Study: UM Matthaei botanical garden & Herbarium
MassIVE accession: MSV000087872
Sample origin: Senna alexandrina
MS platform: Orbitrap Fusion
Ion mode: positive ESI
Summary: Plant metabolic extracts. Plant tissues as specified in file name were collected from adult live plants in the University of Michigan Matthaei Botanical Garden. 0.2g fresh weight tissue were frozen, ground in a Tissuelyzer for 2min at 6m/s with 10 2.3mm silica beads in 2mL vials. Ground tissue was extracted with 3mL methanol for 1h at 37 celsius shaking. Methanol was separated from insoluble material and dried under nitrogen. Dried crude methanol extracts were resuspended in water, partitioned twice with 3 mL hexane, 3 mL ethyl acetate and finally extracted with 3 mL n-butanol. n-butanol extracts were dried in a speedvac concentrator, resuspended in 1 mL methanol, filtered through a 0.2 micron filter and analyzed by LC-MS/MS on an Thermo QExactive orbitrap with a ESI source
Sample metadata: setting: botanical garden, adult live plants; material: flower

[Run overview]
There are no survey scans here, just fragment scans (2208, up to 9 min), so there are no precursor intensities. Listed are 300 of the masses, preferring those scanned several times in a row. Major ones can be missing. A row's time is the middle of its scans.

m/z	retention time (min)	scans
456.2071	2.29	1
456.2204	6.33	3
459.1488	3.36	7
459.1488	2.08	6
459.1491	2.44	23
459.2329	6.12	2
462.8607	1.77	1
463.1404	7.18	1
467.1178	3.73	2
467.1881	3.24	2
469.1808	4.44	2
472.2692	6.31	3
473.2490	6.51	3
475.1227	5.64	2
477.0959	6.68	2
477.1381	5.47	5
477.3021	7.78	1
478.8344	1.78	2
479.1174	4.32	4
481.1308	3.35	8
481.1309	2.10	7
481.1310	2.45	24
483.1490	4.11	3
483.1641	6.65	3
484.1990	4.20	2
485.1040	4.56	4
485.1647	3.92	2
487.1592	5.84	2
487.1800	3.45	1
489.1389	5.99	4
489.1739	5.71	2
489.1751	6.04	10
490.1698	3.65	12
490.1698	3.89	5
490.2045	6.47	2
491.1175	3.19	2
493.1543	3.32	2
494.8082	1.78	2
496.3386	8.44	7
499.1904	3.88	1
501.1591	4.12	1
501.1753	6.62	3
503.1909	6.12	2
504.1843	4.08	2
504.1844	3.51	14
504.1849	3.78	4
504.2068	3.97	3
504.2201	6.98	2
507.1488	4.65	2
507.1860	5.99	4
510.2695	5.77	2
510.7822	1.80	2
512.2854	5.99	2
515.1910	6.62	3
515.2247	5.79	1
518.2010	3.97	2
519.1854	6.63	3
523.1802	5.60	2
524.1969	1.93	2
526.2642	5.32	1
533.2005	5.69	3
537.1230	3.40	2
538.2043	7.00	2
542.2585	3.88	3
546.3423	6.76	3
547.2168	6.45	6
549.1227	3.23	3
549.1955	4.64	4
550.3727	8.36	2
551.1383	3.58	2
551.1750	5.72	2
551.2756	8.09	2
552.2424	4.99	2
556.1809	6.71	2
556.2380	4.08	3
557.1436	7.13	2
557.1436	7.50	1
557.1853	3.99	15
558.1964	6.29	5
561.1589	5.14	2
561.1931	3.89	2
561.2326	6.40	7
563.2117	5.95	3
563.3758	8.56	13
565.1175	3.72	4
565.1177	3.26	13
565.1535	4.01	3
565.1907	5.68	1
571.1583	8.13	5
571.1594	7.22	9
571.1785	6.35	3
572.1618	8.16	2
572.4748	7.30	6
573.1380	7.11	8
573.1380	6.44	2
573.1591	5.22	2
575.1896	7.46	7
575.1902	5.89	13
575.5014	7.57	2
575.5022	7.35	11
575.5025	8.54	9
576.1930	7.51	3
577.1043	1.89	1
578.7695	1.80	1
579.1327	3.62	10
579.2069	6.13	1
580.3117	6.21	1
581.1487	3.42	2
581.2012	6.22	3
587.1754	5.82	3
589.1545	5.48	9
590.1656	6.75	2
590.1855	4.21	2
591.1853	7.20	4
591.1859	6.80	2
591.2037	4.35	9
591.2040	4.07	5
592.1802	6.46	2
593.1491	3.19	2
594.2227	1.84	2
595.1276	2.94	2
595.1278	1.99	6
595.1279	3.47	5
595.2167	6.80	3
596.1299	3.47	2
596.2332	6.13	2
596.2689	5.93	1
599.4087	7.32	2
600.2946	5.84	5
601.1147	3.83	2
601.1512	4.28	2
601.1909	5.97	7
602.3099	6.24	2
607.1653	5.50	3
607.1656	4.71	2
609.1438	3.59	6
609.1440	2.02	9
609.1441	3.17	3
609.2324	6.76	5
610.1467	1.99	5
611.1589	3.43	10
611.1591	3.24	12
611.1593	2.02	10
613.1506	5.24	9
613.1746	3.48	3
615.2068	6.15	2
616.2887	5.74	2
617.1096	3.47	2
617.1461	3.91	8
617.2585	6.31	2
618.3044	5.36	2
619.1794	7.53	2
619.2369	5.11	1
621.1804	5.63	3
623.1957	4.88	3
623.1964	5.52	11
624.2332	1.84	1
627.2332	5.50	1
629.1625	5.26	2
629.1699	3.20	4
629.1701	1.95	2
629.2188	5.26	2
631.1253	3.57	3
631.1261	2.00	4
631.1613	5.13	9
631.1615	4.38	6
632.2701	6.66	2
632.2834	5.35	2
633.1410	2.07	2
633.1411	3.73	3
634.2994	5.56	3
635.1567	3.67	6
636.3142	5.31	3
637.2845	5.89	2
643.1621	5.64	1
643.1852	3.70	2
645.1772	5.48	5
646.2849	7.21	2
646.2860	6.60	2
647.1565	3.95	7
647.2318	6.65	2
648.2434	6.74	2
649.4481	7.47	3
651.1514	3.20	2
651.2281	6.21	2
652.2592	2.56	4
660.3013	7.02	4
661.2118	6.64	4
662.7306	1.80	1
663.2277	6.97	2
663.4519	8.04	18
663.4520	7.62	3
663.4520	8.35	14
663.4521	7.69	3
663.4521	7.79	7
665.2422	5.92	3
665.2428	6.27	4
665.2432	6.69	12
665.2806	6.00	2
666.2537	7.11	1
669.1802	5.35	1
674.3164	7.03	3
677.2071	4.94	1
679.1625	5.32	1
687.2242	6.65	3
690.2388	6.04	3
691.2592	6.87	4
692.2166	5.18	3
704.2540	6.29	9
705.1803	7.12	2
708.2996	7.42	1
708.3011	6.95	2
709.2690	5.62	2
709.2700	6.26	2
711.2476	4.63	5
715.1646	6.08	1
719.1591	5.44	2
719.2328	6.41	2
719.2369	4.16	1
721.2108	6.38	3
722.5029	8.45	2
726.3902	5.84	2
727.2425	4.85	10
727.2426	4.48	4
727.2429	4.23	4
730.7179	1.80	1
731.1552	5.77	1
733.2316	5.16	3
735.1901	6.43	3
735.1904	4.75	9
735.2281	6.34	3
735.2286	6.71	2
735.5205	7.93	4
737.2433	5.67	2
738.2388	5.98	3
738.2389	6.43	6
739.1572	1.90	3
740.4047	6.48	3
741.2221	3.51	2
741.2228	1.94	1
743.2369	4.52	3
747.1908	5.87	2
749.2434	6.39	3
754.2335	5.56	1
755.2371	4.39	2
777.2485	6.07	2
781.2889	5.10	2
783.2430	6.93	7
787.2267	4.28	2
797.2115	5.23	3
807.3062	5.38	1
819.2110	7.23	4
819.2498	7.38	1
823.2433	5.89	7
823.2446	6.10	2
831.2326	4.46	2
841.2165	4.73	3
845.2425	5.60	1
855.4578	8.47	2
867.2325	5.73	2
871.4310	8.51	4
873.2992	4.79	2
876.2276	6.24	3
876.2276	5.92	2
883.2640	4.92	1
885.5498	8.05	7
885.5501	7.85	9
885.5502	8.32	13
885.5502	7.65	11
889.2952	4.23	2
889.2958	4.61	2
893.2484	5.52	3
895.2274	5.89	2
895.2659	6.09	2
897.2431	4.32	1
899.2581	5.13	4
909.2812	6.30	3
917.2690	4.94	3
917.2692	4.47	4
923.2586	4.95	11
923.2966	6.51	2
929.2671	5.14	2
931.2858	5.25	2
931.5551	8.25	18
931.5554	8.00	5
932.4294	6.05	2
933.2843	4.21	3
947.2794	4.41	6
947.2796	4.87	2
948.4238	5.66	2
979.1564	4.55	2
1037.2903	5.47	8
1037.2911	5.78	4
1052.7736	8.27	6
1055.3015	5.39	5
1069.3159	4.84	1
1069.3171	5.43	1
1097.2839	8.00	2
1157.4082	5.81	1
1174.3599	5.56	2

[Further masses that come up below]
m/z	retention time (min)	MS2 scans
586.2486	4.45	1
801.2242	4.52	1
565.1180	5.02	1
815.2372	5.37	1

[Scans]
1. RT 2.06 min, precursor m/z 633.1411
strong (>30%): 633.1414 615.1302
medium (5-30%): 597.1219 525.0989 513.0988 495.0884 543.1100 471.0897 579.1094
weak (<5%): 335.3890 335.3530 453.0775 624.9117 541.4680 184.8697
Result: Luteolin 6-C-glucoside 8-C-arabinoside, O=c1cc(-c2ccc(O)c(O)c2)oc2c(C3OC(CO)C(O)C(O)C3O)c(O)c(C3OC(CO)C(O)C(O)C3O)c(O)c12 or a close isomer (C27H30O16, [M+Na]+).
Annotated peaks: 453.0775 = C21H18NaO10+ | 471.0897 = C21H20NaO11+ | 495.0884 = C23H20NaO11+ | 513.0988 = C23H22NaO12+ | 525.0989 = C24H22NaO12+ | 543.1100 = C24H24NaO13+ loss of C3H6O3 | 615.1302 = C27H28NaO15+ loss of H2O | 633.1414 = C27H30NaO16+ (precursor)
Structure candidates for C27H30O16 [M+Na]+, most likely first: 42% Luteolin 6-C-glucoside 8-C-arabinoside, O=c1cc(-c2ccc(O)c(O)c2)oc2c(C3OC(CO)C(O)C(O)C3O)c(O)c(C3OC(CO)C(O)C(O)C3O)c(O)c12 | 58% something else

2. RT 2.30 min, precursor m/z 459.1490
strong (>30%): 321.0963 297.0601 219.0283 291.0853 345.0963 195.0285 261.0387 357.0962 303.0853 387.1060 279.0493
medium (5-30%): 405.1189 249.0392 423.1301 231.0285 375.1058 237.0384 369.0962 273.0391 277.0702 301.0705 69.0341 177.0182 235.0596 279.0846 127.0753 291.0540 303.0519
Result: C20H27O12+; most likely C20H26O12 as [M+H]+. No structure assigned.
Annotated peaks: 69.0341 = C4H5O+ | 127.0753 = C7H11O2+ | 177.0182 = C9H5O4+ | 195.0285 = C9H7O5+ | 219.0283 = C11H7O5+ | 231.0285 = C12H7O5+ | 235.0596 = C12H11O5+ | 237.0384 = C11H9O6+ | 249.0392 = C12H9O6+ | 277.0702 = C14H13O6+ | 279.0493 = C13H11O7+ | 291.0853 = C15H15O6+ | 297.0601 = C13H13O8+ | 321.0963 = C16H17O7+ | 345.0963 = C18H17O7+ | 357.0962 = C19H17O7+ | 369.0962 = C20H17O7+ | 387.1060 = C20H19O8+ | 405.1189 = C20H21O9+ loss of 3 H2O | 423.1301 = C20H23O10+ loss of 2 H2O

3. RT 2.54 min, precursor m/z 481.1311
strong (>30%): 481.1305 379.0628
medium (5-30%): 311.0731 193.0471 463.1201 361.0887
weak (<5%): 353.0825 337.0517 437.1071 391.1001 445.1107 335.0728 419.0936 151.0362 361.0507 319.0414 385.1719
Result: This mass peaks at the same time as that of scan 2, and the two masses fit one molecule, C20H26O12, as [M+H]+ there and [M+Na]+ here. That would make the ion C20H26NaO12+.
Annotated peaks: 151.0362 = C6H8NaO3+ | 193.0471 = C8H10NaO4+ | 311.0731 = C12H16NaO8+ | 335.0728 = C14H16NaO8+ | 337.0517 = C13H14NaO9+ | 361.0887 = C16H18NaO8+ | 379.0628 = C15H16NaO10+ | 391.1001 = C17H20NaO9+ loss of C3H6O3 | 419.0936 = C18H20NaO10+ loss of C2H6O2 | 463.1201 = C20H24NaO11+ loss of H2O | 481.1305 = C20H26NaO12+ (precursor)

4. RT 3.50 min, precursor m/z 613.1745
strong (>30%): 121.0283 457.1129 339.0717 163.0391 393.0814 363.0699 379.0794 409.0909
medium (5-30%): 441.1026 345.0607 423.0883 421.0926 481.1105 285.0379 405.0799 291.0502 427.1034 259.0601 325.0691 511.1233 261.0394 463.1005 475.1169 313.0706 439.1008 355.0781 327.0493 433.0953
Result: Tentatively O=C(CC(=O)c1c(O)c(C2OC(CO)C(O)C(O)C2O)c(O)c(C2OC(CO)C(O)C(O)C2O)c1O)c1ccc(O)cc1 or a related isomer (C27H32O16, [M+H]+).
Annotated peaks: 121.0283 = C7H5O2+ | 163.0391 = C9H7O3+ | 259.0601 = C14H11O5+ | 261.0394 = C13H9O6+ | 291.0502 = C14H11O7+ | 313.0706 = C17H13O6+ | 327.0493 = C17H11O7+ | 339.0717 = C15H15O9+ | 345.0607 = C17H13O8+ | 363.0699 = C17H15O9+ | 393.0814 = C18H17O10+ | 441.1026 = C19H21O12+ | 463.1005 = C25H19O9+ | 511.1233 = C26H23O11+
Structure candidates for C27H32O16 [M+H]+, most likely first: 41% O=C(CC(=O)c1c(O)c(C2OC(CO)C(O)C(O)C2O)c(O)c(C2OC(CO)C(O)C(O)C2O)c1O)c1ccc(O)cc1 | 14% O=C1CC(O)(c2ccc(O)cc2)Oc2c1c(O)c(C1OC(CO)C(O)C(O)C1O)c(O)c2C1OC(CO)C(O)C(O)C1O | 45% something else

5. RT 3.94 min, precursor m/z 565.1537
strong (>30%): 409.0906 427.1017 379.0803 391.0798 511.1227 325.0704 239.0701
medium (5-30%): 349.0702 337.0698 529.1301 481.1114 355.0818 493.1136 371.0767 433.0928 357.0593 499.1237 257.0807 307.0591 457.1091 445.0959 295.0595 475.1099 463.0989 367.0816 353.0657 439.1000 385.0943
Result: [M+H]+ of Isoschaftoside (C26H28O14); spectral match. O=c1cc(-c2ccc(O)cc2)oc2c(C3OC(CO)C(O)C(O)C3O)c(O)c(C3OCC(O)C(O)C3O)c(O)c12 Alternative with the same formula: Schaftoside (O=c1cc(-c2ccc(O)cc2)oc2c(C3OCC(O)C(O)C3O)c(O)c(C3OC(CO)C(O)C(O)C3O)c(O)c12). Class: Phenylpropanoids and polyketides / Flavonoids.
Annotated peaks: 295.0595 = C17H11O5+ | 307.0591 = C18H11O5+ | 325.0704 = C18H13O6+ | 337.0698 = C19H13O6+ | 355.0818 = C19H15O7+ | 367.0816 = C20H15O7+ | 427.1017 = C22H19O9+ | 433.0928 = C24H17O8+ | 445.0959 = C18H21O13+ | 475.1099 = C19H23O14+ loss of C7H6 | 481.1114 = C25H21O10+ | 493.1136 = C26H21O10+ | 499.1237 = C25H23O11+ | 511.1227 = C26H23O11+ loss of 3 H2O

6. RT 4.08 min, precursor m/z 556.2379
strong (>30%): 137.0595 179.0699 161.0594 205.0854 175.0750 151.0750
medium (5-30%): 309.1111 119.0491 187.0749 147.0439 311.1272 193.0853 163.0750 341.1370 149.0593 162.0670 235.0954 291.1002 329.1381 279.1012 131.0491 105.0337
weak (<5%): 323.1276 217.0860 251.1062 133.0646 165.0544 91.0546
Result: Tentatively COc1cc(C(OC2OC(CO)C(O)C(O)C2O)C(CO)Oc2ccc(C=CCO)cc2OC)ccc1O or a related isomer (C26H34O12, [M+NH4]+).
Annotated peaks: 105.0337 = C7H5O+ | 119.0491 = C8H7O+ | 131.0491 = C9H7O+ | 137.0595 = C8H9O2+ | 147.0439 = C9H7O2+ | 149.0593 = C9H9O2+ | 151.0750 = C9H11O2+ | 161.0594 = C10H9O2+ | 162.0670 = C10H10O2+• | 163.0750 = C10H11O2+ | 175.0750 = C11H11O2+ | 179.0699 = C10H11O3+ | 187.0749 = C12H11O2+ | 193.0853 = C11H13O3+ | 205.0854 = C12H13O3+ | 217.0860 = C13H13O3+ | 279.1012 = C18H15O3+ | 329.1381 = C19H21O5+

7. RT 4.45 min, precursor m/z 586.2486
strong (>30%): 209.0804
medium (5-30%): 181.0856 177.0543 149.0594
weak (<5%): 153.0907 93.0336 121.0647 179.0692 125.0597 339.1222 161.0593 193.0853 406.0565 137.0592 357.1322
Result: Tentatively Citrusin B, COc1cc(C(O)C(CO)Oc2c(OC)cc(C=CCO)cc2OC)ccc1OC1OC(CO)C(O)C(O)C1O or a related isomer (C27H36O13, [M+NH4]+).
Annotated peaks: 149.0594 = C9H9O2+ | 153.0907 = C9H13O2+ | 177.0543 = C10H9O3+ | 181.0856 = C10H13O3+ | 209.0804 = C11H13O4+
Structure candidates for C27H36O13 [M+NH4]+, most likely first: 30% Citrusin B, COc1cc(C(O)C(CO)Oc2c(OC)cc(C=CCO)cc2OC)ccc1OC1OC(CO)C(O)C(O)C1O | 11% Guaiacylglycerol beta-sinapyl ether 7-O-glucoside, COc1cc(C(OC2OC(CO)C(O)C(O)C2O)C(CO)Oc2c(OC)cc(C=CCO)cc2OC)ccc1O | 3% COc1cc(C(O)C(CO)Oc2c(OC)cc(C=CCOC3OC(CO)C(O)C(O)C3O)cc2OC)ccc1O | 56% something else

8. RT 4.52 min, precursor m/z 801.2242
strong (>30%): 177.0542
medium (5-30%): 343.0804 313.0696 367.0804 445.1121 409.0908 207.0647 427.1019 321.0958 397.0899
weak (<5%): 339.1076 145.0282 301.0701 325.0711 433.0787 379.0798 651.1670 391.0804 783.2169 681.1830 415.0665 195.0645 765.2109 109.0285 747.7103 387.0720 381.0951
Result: isoscoparin 2''-[6-(E)-feruloylglucoside], COc1cc(C=CC(=O)OCC2OC(OC3C(c4c(O)cc5oc(-c6ccc(O)c(OC)c6)cc(=O)c5c4O)OC(CO)C(O)C3O)C(O)C(O)C2O)ccc1O or a close isomer (C38H40O19, [M+H]+). Likely class: Flavonoids.
Annotated peaks: 145.0282 = C9H5O2+ | 177.0542 = C10H9O3+ | 207.0647 = C11H11O4+ | 313.0696 = C17H13O6+ | 321.0958 = C16H17O7+ | 339.1076 = C16H19O8+ | 343.0804 = C18H15O7+ | 367.0804 = C20H15O7+ | 409.0908 = C22H17O8+ | 427.1019 = C22H19O9+ | 445.1121 = C22H21O10+

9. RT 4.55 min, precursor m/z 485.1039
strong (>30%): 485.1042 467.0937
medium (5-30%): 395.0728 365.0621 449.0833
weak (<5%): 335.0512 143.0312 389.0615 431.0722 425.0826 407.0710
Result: [M+Na]+ of C22H22O11; probably Isoscoparin, COc1cc(-c2cc(=O)c3c(O)c(C4OC(CO)C(O)C(O)C4O)c(O)cc3o2)ccc1O or a near isomer.
Annotated peaks: 335.0512 = C17H12NaO6+ | 365.0621 = C18H14NaO7+ | 395.0728 = C19H16NaO8+ loss of C3H6O3 | 467.0937 = C22H20NaO10+ loss of H2O | 485.1042 = C22H22NaO11+ (precursor)
Structure candidates for C22H22O11 [M+Na]+, most likely first: 9% Isoscoparin, COc1cc(-c2cc(=O)c3c(O)c(C4OC(CO)C(O)C(O)C4O)c(O)cc3o2)ccc1O | 4% Swertiajaponin, COc1cc2oc(-c3ccc(O)c(O)c3)cc(=O)c2c(O)c1C1OC(CO)C(O)C(O)C1O | 87% something else

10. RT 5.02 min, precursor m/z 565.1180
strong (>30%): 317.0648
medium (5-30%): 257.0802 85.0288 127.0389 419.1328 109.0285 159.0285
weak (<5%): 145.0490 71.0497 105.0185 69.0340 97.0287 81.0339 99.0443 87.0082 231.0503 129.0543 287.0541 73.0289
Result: [M+H]+ of C25H24O15; probably Isorhamnetin 3-(6''-malonylglucoside), COc1cc(-c2oc3cc(O)cc(O)c3c(=O)c2OC2OC(COC(=O)CC(=O)O)C(O)C(O)C2O)ccc1O or a near isomer. Likely class: Flavonoids.
Annotated peaks: 85.0288 = C4H5O2+ | 109.0285 = C6H5O2+ | 127.0389 = C6H7O3+ | 145.0490 = C6H9O4+ | 159.0285 = C6H7O5+ | 257.0802 = C15H13O4+ | 317.0648 = C16H13O7+ | 419.1328 = C21H23O9+
Structure candidates for C25H24O15 [M+H]+, most likely first: 47% Isorhamnetin 3-(6''-malonylglucoside), COc1cc(-c2oc3cc(O)cc(O)c3c(=O)c2OC2OC(COC(=O)CC(=O)O)C(O)C(O)C2O)ccc1O | 53% something else

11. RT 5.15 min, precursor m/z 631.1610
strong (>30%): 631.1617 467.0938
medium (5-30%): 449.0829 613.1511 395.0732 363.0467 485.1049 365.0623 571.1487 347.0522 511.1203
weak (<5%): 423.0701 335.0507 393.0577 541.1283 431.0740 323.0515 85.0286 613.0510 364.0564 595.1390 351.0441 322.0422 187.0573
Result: Tentatively COc1cc(-c2cc(=O)c3c(O)c(C4OC(CO)C(O)C(O)C4OC4OC(C)C(O)C(O)C4O)c(O)cc3o2)ccc1O or a related isomer (C28H32O15, [M+Na]+).
Annotated peaks: 347.0522 = C18H12NaO6+ | 363.0467 = C18H12NaO7+ | 365.0623 = C18H14NaO7+ | 393.0577 = C19H14NaO8+ | 395.0732 = C19H16NaO8+ | 423.0701 = C20H16NaO9+ | 449.0829 = C22H18NaO9+ | 467.0938 = C22H20NaO10+ | 485.1049 = C22H22NaO11+ | 511.1203 = C24H24NaO11+ | 613.1511 = C28H30NaO14+ loss of H2O | 631.1617 = C28H32NaO15+ (precursor)

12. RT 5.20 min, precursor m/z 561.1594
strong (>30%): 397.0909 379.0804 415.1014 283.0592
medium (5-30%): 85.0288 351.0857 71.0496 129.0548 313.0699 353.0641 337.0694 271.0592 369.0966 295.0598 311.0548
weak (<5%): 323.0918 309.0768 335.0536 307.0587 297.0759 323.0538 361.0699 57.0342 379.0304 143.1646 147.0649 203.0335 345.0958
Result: [M+H]+ of C27H28O13; probably cassiaoccidentalin A, CC1OC(c2c(O)cc3oc(-c4ccc(O)cc4)cc(=O)c3c2O)C(OC2OC(C)C(O)C(O)C2O)C(=O)C1O or a near isomer.
Annotated peaks: 71.0496 = C4H7O+ | 85.0288 = C4H5O2+ | 129.0548 = C6H9O3+ | 271.0592 = C15H11O5+ | 283.0592 = C16H11O5+ | 295.0598 = C17H11O5+ | 309.0768 = C18H13O5+ | 311.0548 = C17H11O6+ | 313.0699 = C17H13O6+ | 323.0918 = C19H15O5+ | 337.0694 = C19H13O6+ | 351.0857 = C20H15O6+ | 353.0641 = C19H13O7+ | 369.0966 = C20H17O7+ | 379.0804 = C21H15O7+ | 397.0909 = C21H17O8+ | 415.1014 = C21H19O9+
Structure candidates for C27H28O13 [M+H]+, most likely first: 16% cassiaoccidentalin A, CC1OC(c2c(O)cc3oc(-c4ccc(O)cc4)cc(=O)c3c2O)C(OC2OC(C)C(O)C(O)C2O)C(=O)C1O | 4% CC1OC(c2c(O)cc(O)c3c(=O)cc(-c4ccc(O)cc4)oc23)C(OC2OC(C)C(O)C(O)C2O)C(=O)C1O | 80% something else

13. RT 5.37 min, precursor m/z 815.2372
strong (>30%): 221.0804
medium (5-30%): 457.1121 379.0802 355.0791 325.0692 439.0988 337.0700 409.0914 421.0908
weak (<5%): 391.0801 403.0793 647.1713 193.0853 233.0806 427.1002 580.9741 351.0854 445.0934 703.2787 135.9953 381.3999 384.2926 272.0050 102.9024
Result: Tentatively Spinosin 6'''-(E)-sinapoyl ester, COc1cc(C=CC(=O)OCC2OC(OC3C(c4c(OC)cc5oc(-c6ccc(O)cc6)cc(=O)c5c4O)OC(CO)C(O)C3O)C(O)C(O)C2O)cc(OC)c1O or a related isomer (C39H42O19, [M+H]+). Likely class: Flavonoids.
Annotated peaks: 221.0804 = C12H13O4+ | 337.0700 = C19H13O6+ | 379.0802 = C21H15O7+ | 409.0914 = C22H17O8+ | 421.0908 = C23H17O8+ | 457.1121 = C23H21O10+

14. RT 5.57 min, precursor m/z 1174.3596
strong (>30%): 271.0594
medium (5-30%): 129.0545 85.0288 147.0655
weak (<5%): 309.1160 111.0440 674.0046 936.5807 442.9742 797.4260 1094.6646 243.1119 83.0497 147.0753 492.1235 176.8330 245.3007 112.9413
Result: Tentatively Rhoifolin, CC1OC(OC2C(Oc3cc(O)c4c(=O)cc(-c5ccc(O)cc5)oc4c3)OC(CO)C(O)C2O)C(O)C(O)C1O or a related isomer (C27H30O14, [2M+NH4]+). Likely class: Flavonoids. This ion alone may not settle the call.
Annotated peaks: 85.0288 = C4H5O2+ | 129.0545 = C6H9O3+ | 147.0655 = C6H11O4+ | 271.0594 = C15H11O5+

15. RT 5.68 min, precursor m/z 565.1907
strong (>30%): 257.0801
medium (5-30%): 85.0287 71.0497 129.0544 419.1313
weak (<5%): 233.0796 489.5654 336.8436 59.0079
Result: Tentatively CC1OC(OCC2OC(Oc3cc(O)c4c(c3)OC(c3ccccc3)CC4=O)C(O)C(O)C2O)C(O)C(O)C1O or a related isomer (C27H32O13, [M+H]+). Likely class: Flavonoids.
Annotated peaks: 71.0497 = C4H7O+ | 85.0287 = C4H5O2+ | 129.0544 = C6H9O3+ | 257.0801 = C15H13O4+
Structure candidates for C27H32O13 [M+H]+, most likely first: 33% CC1OC(OCC2OC(Oc3cc(O)c4c(c3)OC(c3ccccc3)CC4=O)C(O)C(O)C2O)C(O)C(O)C1O | 11% Pinocembrin 7-rhamnosylglucoside, CC1OC(OC2C(Oc3cc(O)c4c(c3)OC(c3ccccc3)CC4=O)OC(CO)C(O)C2O)C(O)C(O)C1O | 56% something else

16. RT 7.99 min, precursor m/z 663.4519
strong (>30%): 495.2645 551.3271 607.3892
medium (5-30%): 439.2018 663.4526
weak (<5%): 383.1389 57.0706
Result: Neutral formula C42H63O4P ([M+H]+); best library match Tris(2,4-di-tert-butylphenyl)phosphate, SMILES CC(C)(C)c1ccc(OP(=O)(Oc2ccc(C(C)(C)C)cc2C(C)(C)C)Oc2ccc(C(C)(C)C)cc2C(C)(C)C)c(C(C)(C)C)c1.
Annotated peaks: 439.2018 = C26H32O4P+ | 495.2645 = C30H40O4P+ | 551.3271 = C34H48O4P+ | 607.3892 = C38H56O4P+ loss of C4H8 | 663.4526 = C42H64O4P+ (precursor)

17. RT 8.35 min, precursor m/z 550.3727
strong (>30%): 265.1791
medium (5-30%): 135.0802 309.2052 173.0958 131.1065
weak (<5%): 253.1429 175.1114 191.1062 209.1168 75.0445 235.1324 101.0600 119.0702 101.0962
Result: [M+NH4]+ of C31H48O7; best candidate, uncertain: CCCCOCCOCC(O)COc1ccc(C(C)(C)c2ccc(OCC(O)COCCCC)cc2)cc1. Likely class: Benzene and substituted derivatives.
Annotated peaks: 131.1065 = C7H15O2+ | 135.0802 = C9H11O+ | 173.0958 = C12H13O+ | 253.1429 = C14H21O4+ | 265.1791 = C16H25O3+ | 309.2052 = C18H29O4+
Structure candidates for C31H48O7 [M+NH4]+, most likely first: 65% CCCCOCCOCC(O)COc1ccc(C(C)(C)c2ccc(OCC(O)COCCCC)cc2)cc1 | 3% CC(C)COCCOCC(O)COc1ccc(C(C)(C)c2ccc(OCC(O)COCC(C)C)cc2)cc1 (in silico) | 32% something else

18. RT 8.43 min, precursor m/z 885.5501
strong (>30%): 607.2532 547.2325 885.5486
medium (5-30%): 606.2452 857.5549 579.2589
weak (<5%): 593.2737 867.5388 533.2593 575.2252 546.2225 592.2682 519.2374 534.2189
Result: Tentatively Pheophytin-b, C=Cc1c(C)c2cc3nc(c4c5[nH]c(cc6nc(cc1[nH]2)C(C=O)=C6CC)c(C)c5C(=O)C4C(=O)OC)C(CCC(=O)OCC=C(C)CCCC(C)CCCC(C)CCCC(C)C)C3C or a related isomer (C55H72N4O6, [M+H]+). Likely class: Tetrapyrroles and derivatives.
Annotated peaks: 547.2325 = C33H31N4O4+ | 579.2589 = C34H35N4O5+ | 593.2737 = C35H37N4O5+ | 606.2452 = C35H34N4O6+• | 607.2532 = C35H35N4O6+ | 857.5549 = C54H73N4O5+ loss of CO | 885.5486 = C55H73N4O6+ (precursor)

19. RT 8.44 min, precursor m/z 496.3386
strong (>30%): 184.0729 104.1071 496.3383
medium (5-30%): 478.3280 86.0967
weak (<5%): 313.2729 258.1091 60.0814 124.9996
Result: Level 3: LPC 16:0 | C24H50NO7P | [M+H]+. Branching and the place of the chain on the backbone are not determined.
Annotated peaks: 86.0967 = C5H12N+ | 104.1071 = C5H14NO+ | 184.0729 = C5H15NO4P+ | 478.3280 = C24H49NO6P+ loss of H2O | 496.3383 = C24H51NO7P+ (precursor)

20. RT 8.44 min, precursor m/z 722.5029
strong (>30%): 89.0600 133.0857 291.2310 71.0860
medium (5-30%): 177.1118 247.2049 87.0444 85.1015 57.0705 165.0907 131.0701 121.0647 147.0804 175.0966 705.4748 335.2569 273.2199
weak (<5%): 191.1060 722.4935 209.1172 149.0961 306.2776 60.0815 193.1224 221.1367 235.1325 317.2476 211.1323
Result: Tentatively CCCCCCCCCc1ccc(OCCOCCOCCOCCOCCOCCOCCOCCOCCOCCOCCO)cc1 or a related isomer (C37H68O12, [M+NH4]+). Likely class: Phenol ethers.
Annotated peaks: 57.0705 = C4H9+ | 71.0860 = C5H11+ | 85.1015 = C6H13+ | 87.0444 = C4H7O2+ | 89.0600 = C4H9O2+ | 121.0647 = C8H9O+ | 131.0701 = C6H11O3+ | 133.0857 = C6H13O3+ | 147.0804 = C10H11O+ | 149.0961 = C10H13O+ | 165.0907 = C10H13O2+ | 175.0966 = C8H15O4+ | 177.1118 = C8H17O4+ | 191.1060 = C12H15O2+ | 209.1172 = C12H17O3+ | 247.2049 = C17H27O+ | 291.2310 = C19H31O2+ | 335.2569 = C21H35O3+
Structure candidates for C37H68O12 [M+NH4]+, most likely first: 37% CCCCCCCCCc1ccc(OCCOCCOCCOCCOCCOCCOCCOCCOCCOCCOCCO)cc1 | 11% CCCCCCC(C)(C)c1ccc(OCCOCCOCCOCCOCCOCCOCCOCCOCCOCCOCCO)cc1 | 6% CCC(C)CCC(CC)c1ccc(OCCOCCOCCOCCOCCOCCOCCOCCOCCOCCOCCO)cc1 | 46% something else

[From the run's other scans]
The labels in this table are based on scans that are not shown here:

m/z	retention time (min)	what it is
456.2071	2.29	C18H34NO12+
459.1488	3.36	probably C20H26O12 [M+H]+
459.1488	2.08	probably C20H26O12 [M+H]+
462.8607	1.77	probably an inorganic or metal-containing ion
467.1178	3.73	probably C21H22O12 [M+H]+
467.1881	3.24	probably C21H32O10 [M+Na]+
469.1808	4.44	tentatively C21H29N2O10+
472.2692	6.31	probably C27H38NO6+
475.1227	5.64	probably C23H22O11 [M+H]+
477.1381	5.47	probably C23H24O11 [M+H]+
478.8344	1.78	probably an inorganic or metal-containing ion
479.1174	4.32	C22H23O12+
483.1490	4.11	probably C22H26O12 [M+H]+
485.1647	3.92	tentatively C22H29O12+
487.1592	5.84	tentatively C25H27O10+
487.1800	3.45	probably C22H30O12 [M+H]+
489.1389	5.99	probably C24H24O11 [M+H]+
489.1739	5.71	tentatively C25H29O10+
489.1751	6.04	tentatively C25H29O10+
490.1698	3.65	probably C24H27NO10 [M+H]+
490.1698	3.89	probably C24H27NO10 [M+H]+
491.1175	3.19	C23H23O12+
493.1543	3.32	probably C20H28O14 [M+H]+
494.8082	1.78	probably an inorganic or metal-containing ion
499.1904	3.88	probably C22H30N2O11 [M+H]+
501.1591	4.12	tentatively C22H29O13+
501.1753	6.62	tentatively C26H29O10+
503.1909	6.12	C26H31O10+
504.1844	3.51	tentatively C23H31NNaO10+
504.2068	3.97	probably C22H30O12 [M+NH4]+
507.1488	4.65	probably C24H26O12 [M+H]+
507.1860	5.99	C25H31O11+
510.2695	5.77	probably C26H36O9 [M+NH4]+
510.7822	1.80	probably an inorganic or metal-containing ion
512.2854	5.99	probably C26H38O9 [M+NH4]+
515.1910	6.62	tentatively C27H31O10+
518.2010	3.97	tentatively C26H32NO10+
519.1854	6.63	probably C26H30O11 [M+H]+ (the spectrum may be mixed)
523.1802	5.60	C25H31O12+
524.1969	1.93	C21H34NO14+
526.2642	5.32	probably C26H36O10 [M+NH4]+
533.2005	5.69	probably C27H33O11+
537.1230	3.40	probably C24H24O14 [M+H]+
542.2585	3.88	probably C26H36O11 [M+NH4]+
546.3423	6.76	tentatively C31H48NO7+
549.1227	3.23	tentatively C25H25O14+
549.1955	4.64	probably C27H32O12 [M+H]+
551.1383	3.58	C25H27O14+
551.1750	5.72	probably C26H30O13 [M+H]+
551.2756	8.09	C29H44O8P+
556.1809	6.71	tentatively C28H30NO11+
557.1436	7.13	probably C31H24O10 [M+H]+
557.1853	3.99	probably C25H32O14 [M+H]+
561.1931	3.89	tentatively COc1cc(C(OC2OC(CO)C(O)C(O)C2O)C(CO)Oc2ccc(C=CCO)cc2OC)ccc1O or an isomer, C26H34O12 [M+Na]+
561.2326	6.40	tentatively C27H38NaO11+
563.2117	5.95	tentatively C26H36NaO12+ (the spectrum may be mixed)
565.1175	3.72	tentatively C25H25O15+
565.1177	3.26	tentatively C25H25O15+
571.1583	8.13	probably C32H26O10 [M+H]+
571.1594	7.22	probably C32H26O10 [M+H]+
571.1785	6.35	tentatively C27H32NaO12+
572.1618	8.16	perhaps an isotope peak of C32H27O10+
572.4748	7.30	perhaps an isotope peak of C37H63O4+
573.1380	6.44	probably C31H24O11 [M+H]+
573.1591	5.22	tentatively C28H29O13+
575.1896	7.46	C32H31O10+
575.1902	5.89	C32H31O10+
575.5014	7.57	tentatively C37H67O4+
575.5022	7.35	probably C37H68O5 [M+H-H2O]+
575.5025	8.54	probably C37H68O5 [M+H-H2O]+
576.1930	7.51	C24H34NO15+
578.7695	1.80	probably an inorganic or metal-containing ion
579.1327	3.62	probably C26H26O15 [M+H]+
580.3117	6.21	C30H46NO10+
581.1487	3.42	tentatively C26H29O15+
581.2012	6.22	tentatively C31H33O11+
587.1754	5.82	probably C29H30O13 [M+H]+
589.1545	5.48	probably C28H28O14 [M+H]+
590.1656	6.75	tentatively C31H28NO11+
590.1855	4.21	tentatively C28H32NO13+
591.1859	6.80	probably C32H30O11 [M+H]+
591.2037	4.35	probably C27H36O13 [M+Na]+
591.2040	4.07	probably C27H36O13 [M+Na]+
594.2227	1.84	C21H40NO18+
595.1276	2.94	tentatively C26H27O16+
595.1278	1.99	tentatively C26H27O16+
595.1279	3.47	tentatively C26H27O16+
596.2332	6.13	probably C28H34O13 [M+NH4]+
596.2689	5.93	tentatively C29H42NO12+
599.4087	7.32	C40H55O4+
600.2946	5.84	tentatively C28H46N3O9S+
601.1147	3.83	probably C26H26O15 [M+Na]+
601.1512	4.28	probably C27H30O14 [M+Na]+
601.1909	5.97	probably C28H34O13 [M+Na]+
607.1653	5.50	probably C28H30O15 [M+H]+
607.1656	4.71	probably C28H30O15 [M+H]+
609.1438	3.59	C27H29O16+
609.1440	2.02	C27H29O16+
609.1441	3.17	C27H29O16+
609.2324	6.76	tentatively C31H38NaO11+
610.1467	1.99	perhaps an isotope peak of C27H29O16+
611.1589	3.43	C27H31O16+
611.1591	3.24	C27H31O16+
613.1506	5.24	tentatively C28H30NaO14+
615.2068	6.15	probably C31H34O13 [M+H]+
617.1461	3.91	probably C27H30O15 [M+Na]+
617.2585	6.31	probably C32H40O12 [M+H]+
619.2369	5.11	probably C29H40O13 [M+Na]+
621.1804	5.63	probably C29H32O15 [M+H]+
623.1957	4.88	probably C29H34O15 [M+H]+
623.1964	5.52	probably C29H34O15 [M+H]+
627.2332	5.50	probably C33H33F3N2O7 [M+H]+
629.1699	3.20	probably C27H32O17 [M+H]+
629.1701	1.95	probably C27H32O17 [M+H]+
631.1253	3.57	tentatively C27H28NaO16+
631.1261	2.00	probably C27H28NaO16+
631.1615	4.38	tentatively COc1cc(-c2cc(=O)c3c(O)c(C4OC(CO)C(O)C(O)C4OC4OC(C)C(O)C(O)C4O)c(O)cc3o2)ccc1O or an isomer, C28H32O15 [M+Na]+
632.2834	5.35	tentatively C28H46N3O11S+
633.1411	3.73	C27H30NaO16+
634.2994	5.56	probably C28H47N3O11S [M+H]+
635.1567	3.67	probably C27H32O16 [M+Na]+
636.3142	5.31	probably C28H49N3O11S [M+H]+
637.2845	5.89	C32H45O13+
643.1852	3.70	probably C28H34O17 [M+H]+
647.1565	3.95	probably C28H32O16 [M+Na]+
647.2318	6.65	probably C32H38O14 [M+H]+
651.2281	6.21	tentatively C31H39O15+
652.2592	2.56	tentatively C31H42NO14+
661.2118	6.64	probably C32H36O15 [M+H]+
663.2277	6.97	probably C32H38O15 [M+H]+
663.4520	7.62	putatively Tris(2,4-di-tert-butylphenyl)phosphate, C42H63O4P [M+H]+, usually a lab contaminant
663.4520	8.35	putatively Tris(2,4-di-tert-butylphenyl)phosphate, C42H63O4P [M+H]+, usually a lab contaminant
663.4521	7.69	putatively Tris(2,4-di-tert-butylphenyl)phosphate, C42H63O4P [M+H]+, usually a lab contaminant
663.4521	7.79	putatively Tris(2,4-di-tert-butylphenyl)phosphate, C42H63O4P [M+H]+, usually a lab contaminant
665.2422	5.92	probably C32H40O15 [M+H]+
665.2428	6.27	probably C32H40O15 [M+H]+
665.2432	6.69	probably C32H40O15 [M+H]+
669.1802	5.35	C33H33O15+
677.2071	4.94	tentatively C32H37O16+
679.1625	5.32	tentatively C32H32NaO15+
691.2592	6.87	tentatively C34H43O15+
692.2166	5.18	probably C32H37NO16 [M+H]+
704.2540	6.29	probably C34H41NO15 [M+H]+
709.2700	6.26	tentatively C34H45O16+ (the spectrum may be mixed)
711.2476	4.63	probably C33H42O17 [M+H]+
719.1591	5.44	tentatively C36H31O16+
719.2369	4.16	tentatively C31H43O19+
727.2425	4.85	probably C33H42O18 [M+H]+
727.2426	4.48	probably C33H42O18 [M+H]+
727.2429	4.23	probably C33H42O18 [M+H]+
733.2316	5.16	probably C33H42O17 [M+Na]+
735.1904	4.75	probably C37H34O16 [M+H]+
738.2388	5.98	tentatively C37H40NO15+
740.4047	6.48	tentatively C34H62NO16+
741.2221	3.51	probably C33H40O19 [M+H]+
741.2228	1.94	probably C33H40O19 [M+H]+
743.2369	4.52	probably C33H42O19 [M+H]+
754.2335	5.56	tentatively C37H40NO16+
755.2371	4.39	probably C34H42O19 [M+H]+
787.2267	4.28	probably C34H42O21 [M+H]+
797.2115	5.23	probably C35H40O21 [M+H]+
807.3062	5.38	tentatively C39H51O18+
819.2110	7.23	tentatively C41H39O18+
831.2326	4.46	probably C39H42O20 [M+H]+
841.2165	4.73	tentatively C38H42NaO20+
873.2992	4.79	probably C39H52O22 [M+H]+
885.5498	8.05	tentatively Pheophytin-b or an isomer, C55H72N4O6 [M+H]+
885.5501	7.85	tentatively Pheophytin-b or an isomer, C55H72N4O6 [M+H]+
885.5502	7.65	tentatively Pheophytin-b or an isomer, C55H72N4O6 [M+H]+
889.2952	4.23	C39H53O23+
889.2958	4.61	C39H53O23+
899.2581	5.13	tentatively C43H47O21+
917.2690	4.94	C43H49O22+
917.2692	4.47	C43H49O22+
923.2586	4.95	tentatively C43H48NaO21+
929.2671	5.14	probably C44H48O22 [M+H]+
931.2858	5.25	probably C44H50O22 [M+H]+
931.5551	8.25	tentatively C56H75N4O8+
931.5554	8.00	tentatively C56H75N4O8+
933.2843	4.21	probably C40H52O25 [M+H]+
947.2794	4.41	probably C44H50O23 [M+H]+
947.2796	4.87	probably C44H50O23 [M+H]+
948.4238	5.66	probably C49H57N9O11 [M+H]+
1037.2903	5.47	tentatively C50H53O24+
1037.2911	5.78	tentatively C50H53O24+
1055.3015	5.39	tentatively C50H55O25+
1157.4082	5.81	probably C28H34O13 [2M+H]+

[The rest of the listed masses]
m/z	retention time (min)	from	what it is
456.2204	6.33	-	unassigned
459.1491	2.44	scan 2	probably C20H26O12 [M+H]+
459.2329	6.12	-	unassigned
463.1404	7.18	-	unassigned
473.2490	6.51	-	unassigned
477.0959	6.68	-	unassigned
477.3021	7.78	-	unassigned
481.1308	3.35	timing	probably [M+Na]+ of the molecule that gives 459.1488 (C20H26O12)
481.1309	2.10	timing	probably [M+Na]+ of the molecule that gives 459.1488 (C20H26O12)
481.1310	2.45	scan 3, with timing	probably [M+Na]+ of the molecule that gives 459.1491 (C20H26O12)
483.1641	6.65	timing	probably [M+H-2H2O]+ of the molecule that gives 519.1854 (C26H30O11)
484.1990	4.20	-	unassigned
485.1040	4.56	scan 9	likely Isoscoparin or an isomer, C22H22O11 [M+Na]+
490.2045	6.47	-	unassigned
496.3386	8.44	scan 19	LPC 16:0, C24H50NO7P [M+H]+
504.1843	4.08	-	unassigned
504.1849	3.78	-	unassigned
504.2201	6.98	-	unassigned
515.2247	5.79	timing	probably [M+Na]+ of the molecule that gives 510.2695 (C26H36O9)
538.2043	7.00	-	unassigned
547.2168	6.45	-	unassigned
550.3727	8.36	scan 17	tentatively CCCCOCCOCC(O)COc1ccc(C(C)(C)c2ccc(OCC(O)COCCCC)cc2)cc1, C31H48O7 [M+NH4]+, usually a lab contaminant
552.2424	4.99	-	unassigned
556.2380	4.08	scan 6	tentatively COc1cc(C(OC2OC(CO)C(O)C(O)C2O)C(CO)Oc2ccc(C=CCO)cc2OC)ccc1O or an isomer, C26H34O12 [M+NH4]+
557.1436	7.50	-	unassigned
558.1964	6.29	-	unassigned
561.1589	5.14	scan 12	likely cassiaoccidentalin A or an isomer, C27H28O13 [M+H]+
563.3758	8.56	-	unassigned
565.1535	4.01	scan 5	putatively Isoschaftoside or an isomer, C26H28O14 [M+H]+
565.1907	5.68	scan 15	tentatively CC1OC(OCC2OC(Oc3cc(O)c4c(c3)OC(c3ccccc3)CC4=O)C(O)C(O)C2O)C(O)C(O)C1O or an isomer, C27H32O13 [M+H]+
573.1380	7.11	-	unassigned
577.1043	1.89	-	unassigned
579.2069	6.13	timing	probably [M+H]+ of the molecule that gives 596.2332 (C28H34O13)
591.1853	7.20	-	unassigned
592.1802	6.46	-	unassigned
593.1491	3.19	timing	probably [M+H-2H2O]+ of the molecule that gives 629.1699 (C27H32O17)
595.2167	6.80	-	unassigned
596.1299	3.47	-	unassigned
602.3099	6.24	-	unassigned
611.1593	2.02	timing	probably [M+H]+ of the molecule that gives 633.1410 (Luteolin 6-C-glucoside 8-C-arabinoside or an isomer)
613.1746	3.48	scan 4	tentatively O=C(CC(=O)c1c(O)c(C2OC(CO)C(O)C(O)C2O)c(O)c(C2OC(CO)C(O)C(O)C2O)c1O)c1ccc(O)cc1 or an isomer, C27H32O16 [M+H]+
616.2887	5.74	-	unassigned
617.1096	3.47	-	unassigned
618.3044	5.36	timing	probably [M+H-H2O]+ of the molecule that gives 636.3142 (C28H49N3O11S)
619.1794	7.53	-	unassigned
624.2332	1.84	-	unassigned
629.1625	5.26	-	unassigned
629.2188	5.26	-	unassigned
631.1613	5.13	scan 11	tentatively COc1cc(-c2cc(=O)c3c(O)c(C4OC(CO)C(O)C(O)C4OC4OC(C)C(O)C(O)C4O)c(O)cc3o2)ccc1O or an isomer, C28H32O15 [M+Na]+
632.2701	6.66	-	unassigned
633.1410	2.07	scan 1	Luteolin 6-C-glucoside 8-C-arabinoside or an isomer, C27H30O16 [M+Na]+
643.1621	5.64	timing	probably [M+Na]+ of the molecule that gives 621.1804 (C29H32O15)
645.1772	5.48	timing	probably [M+Na]+ of the molecule that gives 623.1964 (C29H34O15)
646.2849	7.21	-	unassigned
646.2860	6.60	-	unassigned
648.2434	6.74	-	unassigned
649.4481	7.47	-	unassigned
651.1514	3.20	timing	probably [M+Na]+ of the molecule that gives 629.1699 (C27H32O17)
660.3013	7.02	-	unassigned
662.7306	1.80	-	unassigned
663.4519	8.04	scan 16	putatively Tris(2,4-di-tert-butylphenyl)phosphate, C42H63O4P [M+H]+, usually a lab contaminant
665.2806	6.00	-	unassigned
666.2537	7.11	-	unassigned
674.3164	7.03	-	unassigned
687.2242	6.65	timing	probably [M+Na]+ of the molecule that gives 665.2432 (C32H40O15)
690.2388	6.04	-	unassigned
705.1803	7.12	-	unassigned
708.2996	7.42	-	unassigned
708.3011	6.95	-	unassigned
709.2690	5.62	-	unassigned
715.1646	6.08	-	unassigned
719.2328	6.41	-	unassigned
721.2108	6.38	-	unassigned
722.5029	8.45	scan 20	tentatively CCCCCCCCCc1ccc(OCCOCCOCCOCCOCCOCCOCCOCCOCCOCCOCCO)cc1 or an isomer, C37H68O12 [M+NH4]+, usually a lab contaminant
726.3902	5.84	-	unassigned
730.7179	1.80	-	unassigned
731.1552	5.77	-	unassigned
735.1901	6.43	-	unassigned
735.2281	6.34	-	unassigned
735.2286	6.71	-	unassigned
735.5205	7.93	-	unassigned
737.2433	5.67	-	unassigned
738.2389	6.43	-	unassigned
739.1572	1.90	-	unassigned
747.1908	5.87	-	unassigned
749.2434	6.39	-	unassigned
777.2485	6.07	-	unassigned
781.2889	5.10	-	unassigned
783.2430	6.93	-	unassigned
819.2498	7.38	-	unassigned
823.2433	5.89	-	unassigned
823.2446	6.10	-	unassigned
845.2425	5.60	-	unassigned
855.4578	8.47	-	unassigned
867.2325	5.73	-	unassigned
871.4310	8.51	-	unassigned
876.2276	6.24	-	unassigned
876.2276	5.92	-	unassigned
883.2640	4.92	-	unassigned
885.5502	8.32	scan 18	tentatively Pheophytin-b or an isomer, C55H72N4O6 [M+H]+
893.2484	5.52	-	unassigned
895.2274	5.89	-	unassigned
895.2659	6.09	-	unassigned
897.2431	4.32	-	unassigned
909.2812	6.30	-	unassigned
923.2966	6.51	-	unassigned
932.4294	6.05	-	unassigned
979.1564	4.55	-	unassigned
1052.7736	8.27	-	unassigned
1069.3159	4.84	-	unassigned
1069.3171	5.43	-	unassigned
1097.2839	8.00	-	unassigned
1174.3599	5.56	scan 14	tentatively Rhoifolin or an isomer, C27H30O14 [2M+NH4]+
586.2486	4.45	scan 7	tentatively Citrusin B or an isomer, C27H36O13 [M+NH4]+
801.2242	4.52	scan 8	isoscoparin 2''-[6-(E)-feruloylglucoside] or an isomer, C38H40O19 [M+H]+
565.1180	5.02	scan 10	likely Isorhamnetin 3-(6''-malonylglucoside) or an isomer, C25H24O15 [M+H]+
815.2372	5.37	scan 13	tentatively Spinosin 6'''-(E)-sinapoyl ester or an isomer, C39H42O19 [M+H]+

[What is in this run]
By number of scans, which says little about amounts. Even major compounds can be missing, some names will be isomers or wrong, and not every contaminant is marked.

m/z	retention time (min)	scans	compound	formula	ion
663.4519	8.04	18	putatively Tris(2,4-di-tert-butylphenyl)phosphate, usually a lab contaminant	C42H63O4P	[M+H]+
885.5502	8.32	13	tentatively Pheophytin-b or an isomer	C55H72N4O6	[M+H]+
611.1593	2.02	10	Luteolin 6-C-glucoside 8-C-arabinoside or an isomer	C27H30O16	probably [M+H]+
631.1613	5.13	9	tentatively COc1cc(-c2cc(=O)c3c(O)c(C4OC(CO)C(O)C(O)C4OC4OC(C)C(O)C(O)C4O)c(O)cc3o2)ccc1O or an isomer	C28H32O15	[M+Na]+
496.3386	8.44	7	LPC 16:0	C24H50NO7P	[M+H]+
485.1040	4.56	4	likely Isoscoparin or an isomer	C22H22O11	[M+Na]+
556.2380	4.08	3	tentatively COc1cc(C(OC2OC(CO)C(O)C(O)C2O)C(CO)Oc2ccc(C=CCO)cc2OC)ccc1O or an isomer	C26H34O12	[M+NH4]+
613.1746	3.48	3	tentatively O=C(CC(=O)c1c(O)c(C2OC(CO)C(O)C(O)C2O)c(O)c(C2OC(CO)C(O)C(O)C2O)c1O)c1ccc(O)cc1 or an isomer	C27H32O16	[M+H]+
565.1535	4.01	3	putatively Isoschaftoside or an isomer	C26H28O14	[M+H]+
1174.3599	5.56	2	tentatively Rhoifolin or an isomer	C27H30O14	[2M+NH4]+
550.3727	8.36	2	tentatively CCCCOCCOCC(O)COc1ccc(C(C)(C)c2ccc(OCC(O)COCCCC)cc2)cc1, usually a lab contaminant	C31H48O7	[M+NH4]+
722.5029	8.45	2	tentatively CCCCCCCCCc1ccc(OCCOCCOCCOCCOCCOCCOCCOCCOCCOCCOCCO)cc1 or an isomer, usually a lab contaminant	C37H68O12	[M+NH4]+
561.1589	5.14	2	likely cassiaoccidentalin A or an isomer	C27H28O13	[M+H]+
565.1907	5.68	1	tentatively CC1OC(OCC2OC(Oc3cc(O)c4c(c3)OC(c3ccccc3)CC4=O)C(O)C(O)C2O)C(O)C(O)C1O or an isomer	C27H32O13	[M+H]+
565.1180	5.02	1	likely Isorhamnetin 3-(6''-malonylglucoside) or an isomer	C25H24O15	[M+H]+
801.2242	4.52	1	isoscoparin 2''-[6-(E)-feruloylglucoside] or an isomer	C38H40O19	[M+H]+
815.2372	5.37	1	tentatively Spinosin 6'''-(E)-sinapoyl ester or an isomer	C39H42O19	[M+H]+
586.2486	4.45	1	tentatively Citrusin B or an isomer	C27H36O13	[M+NH4]+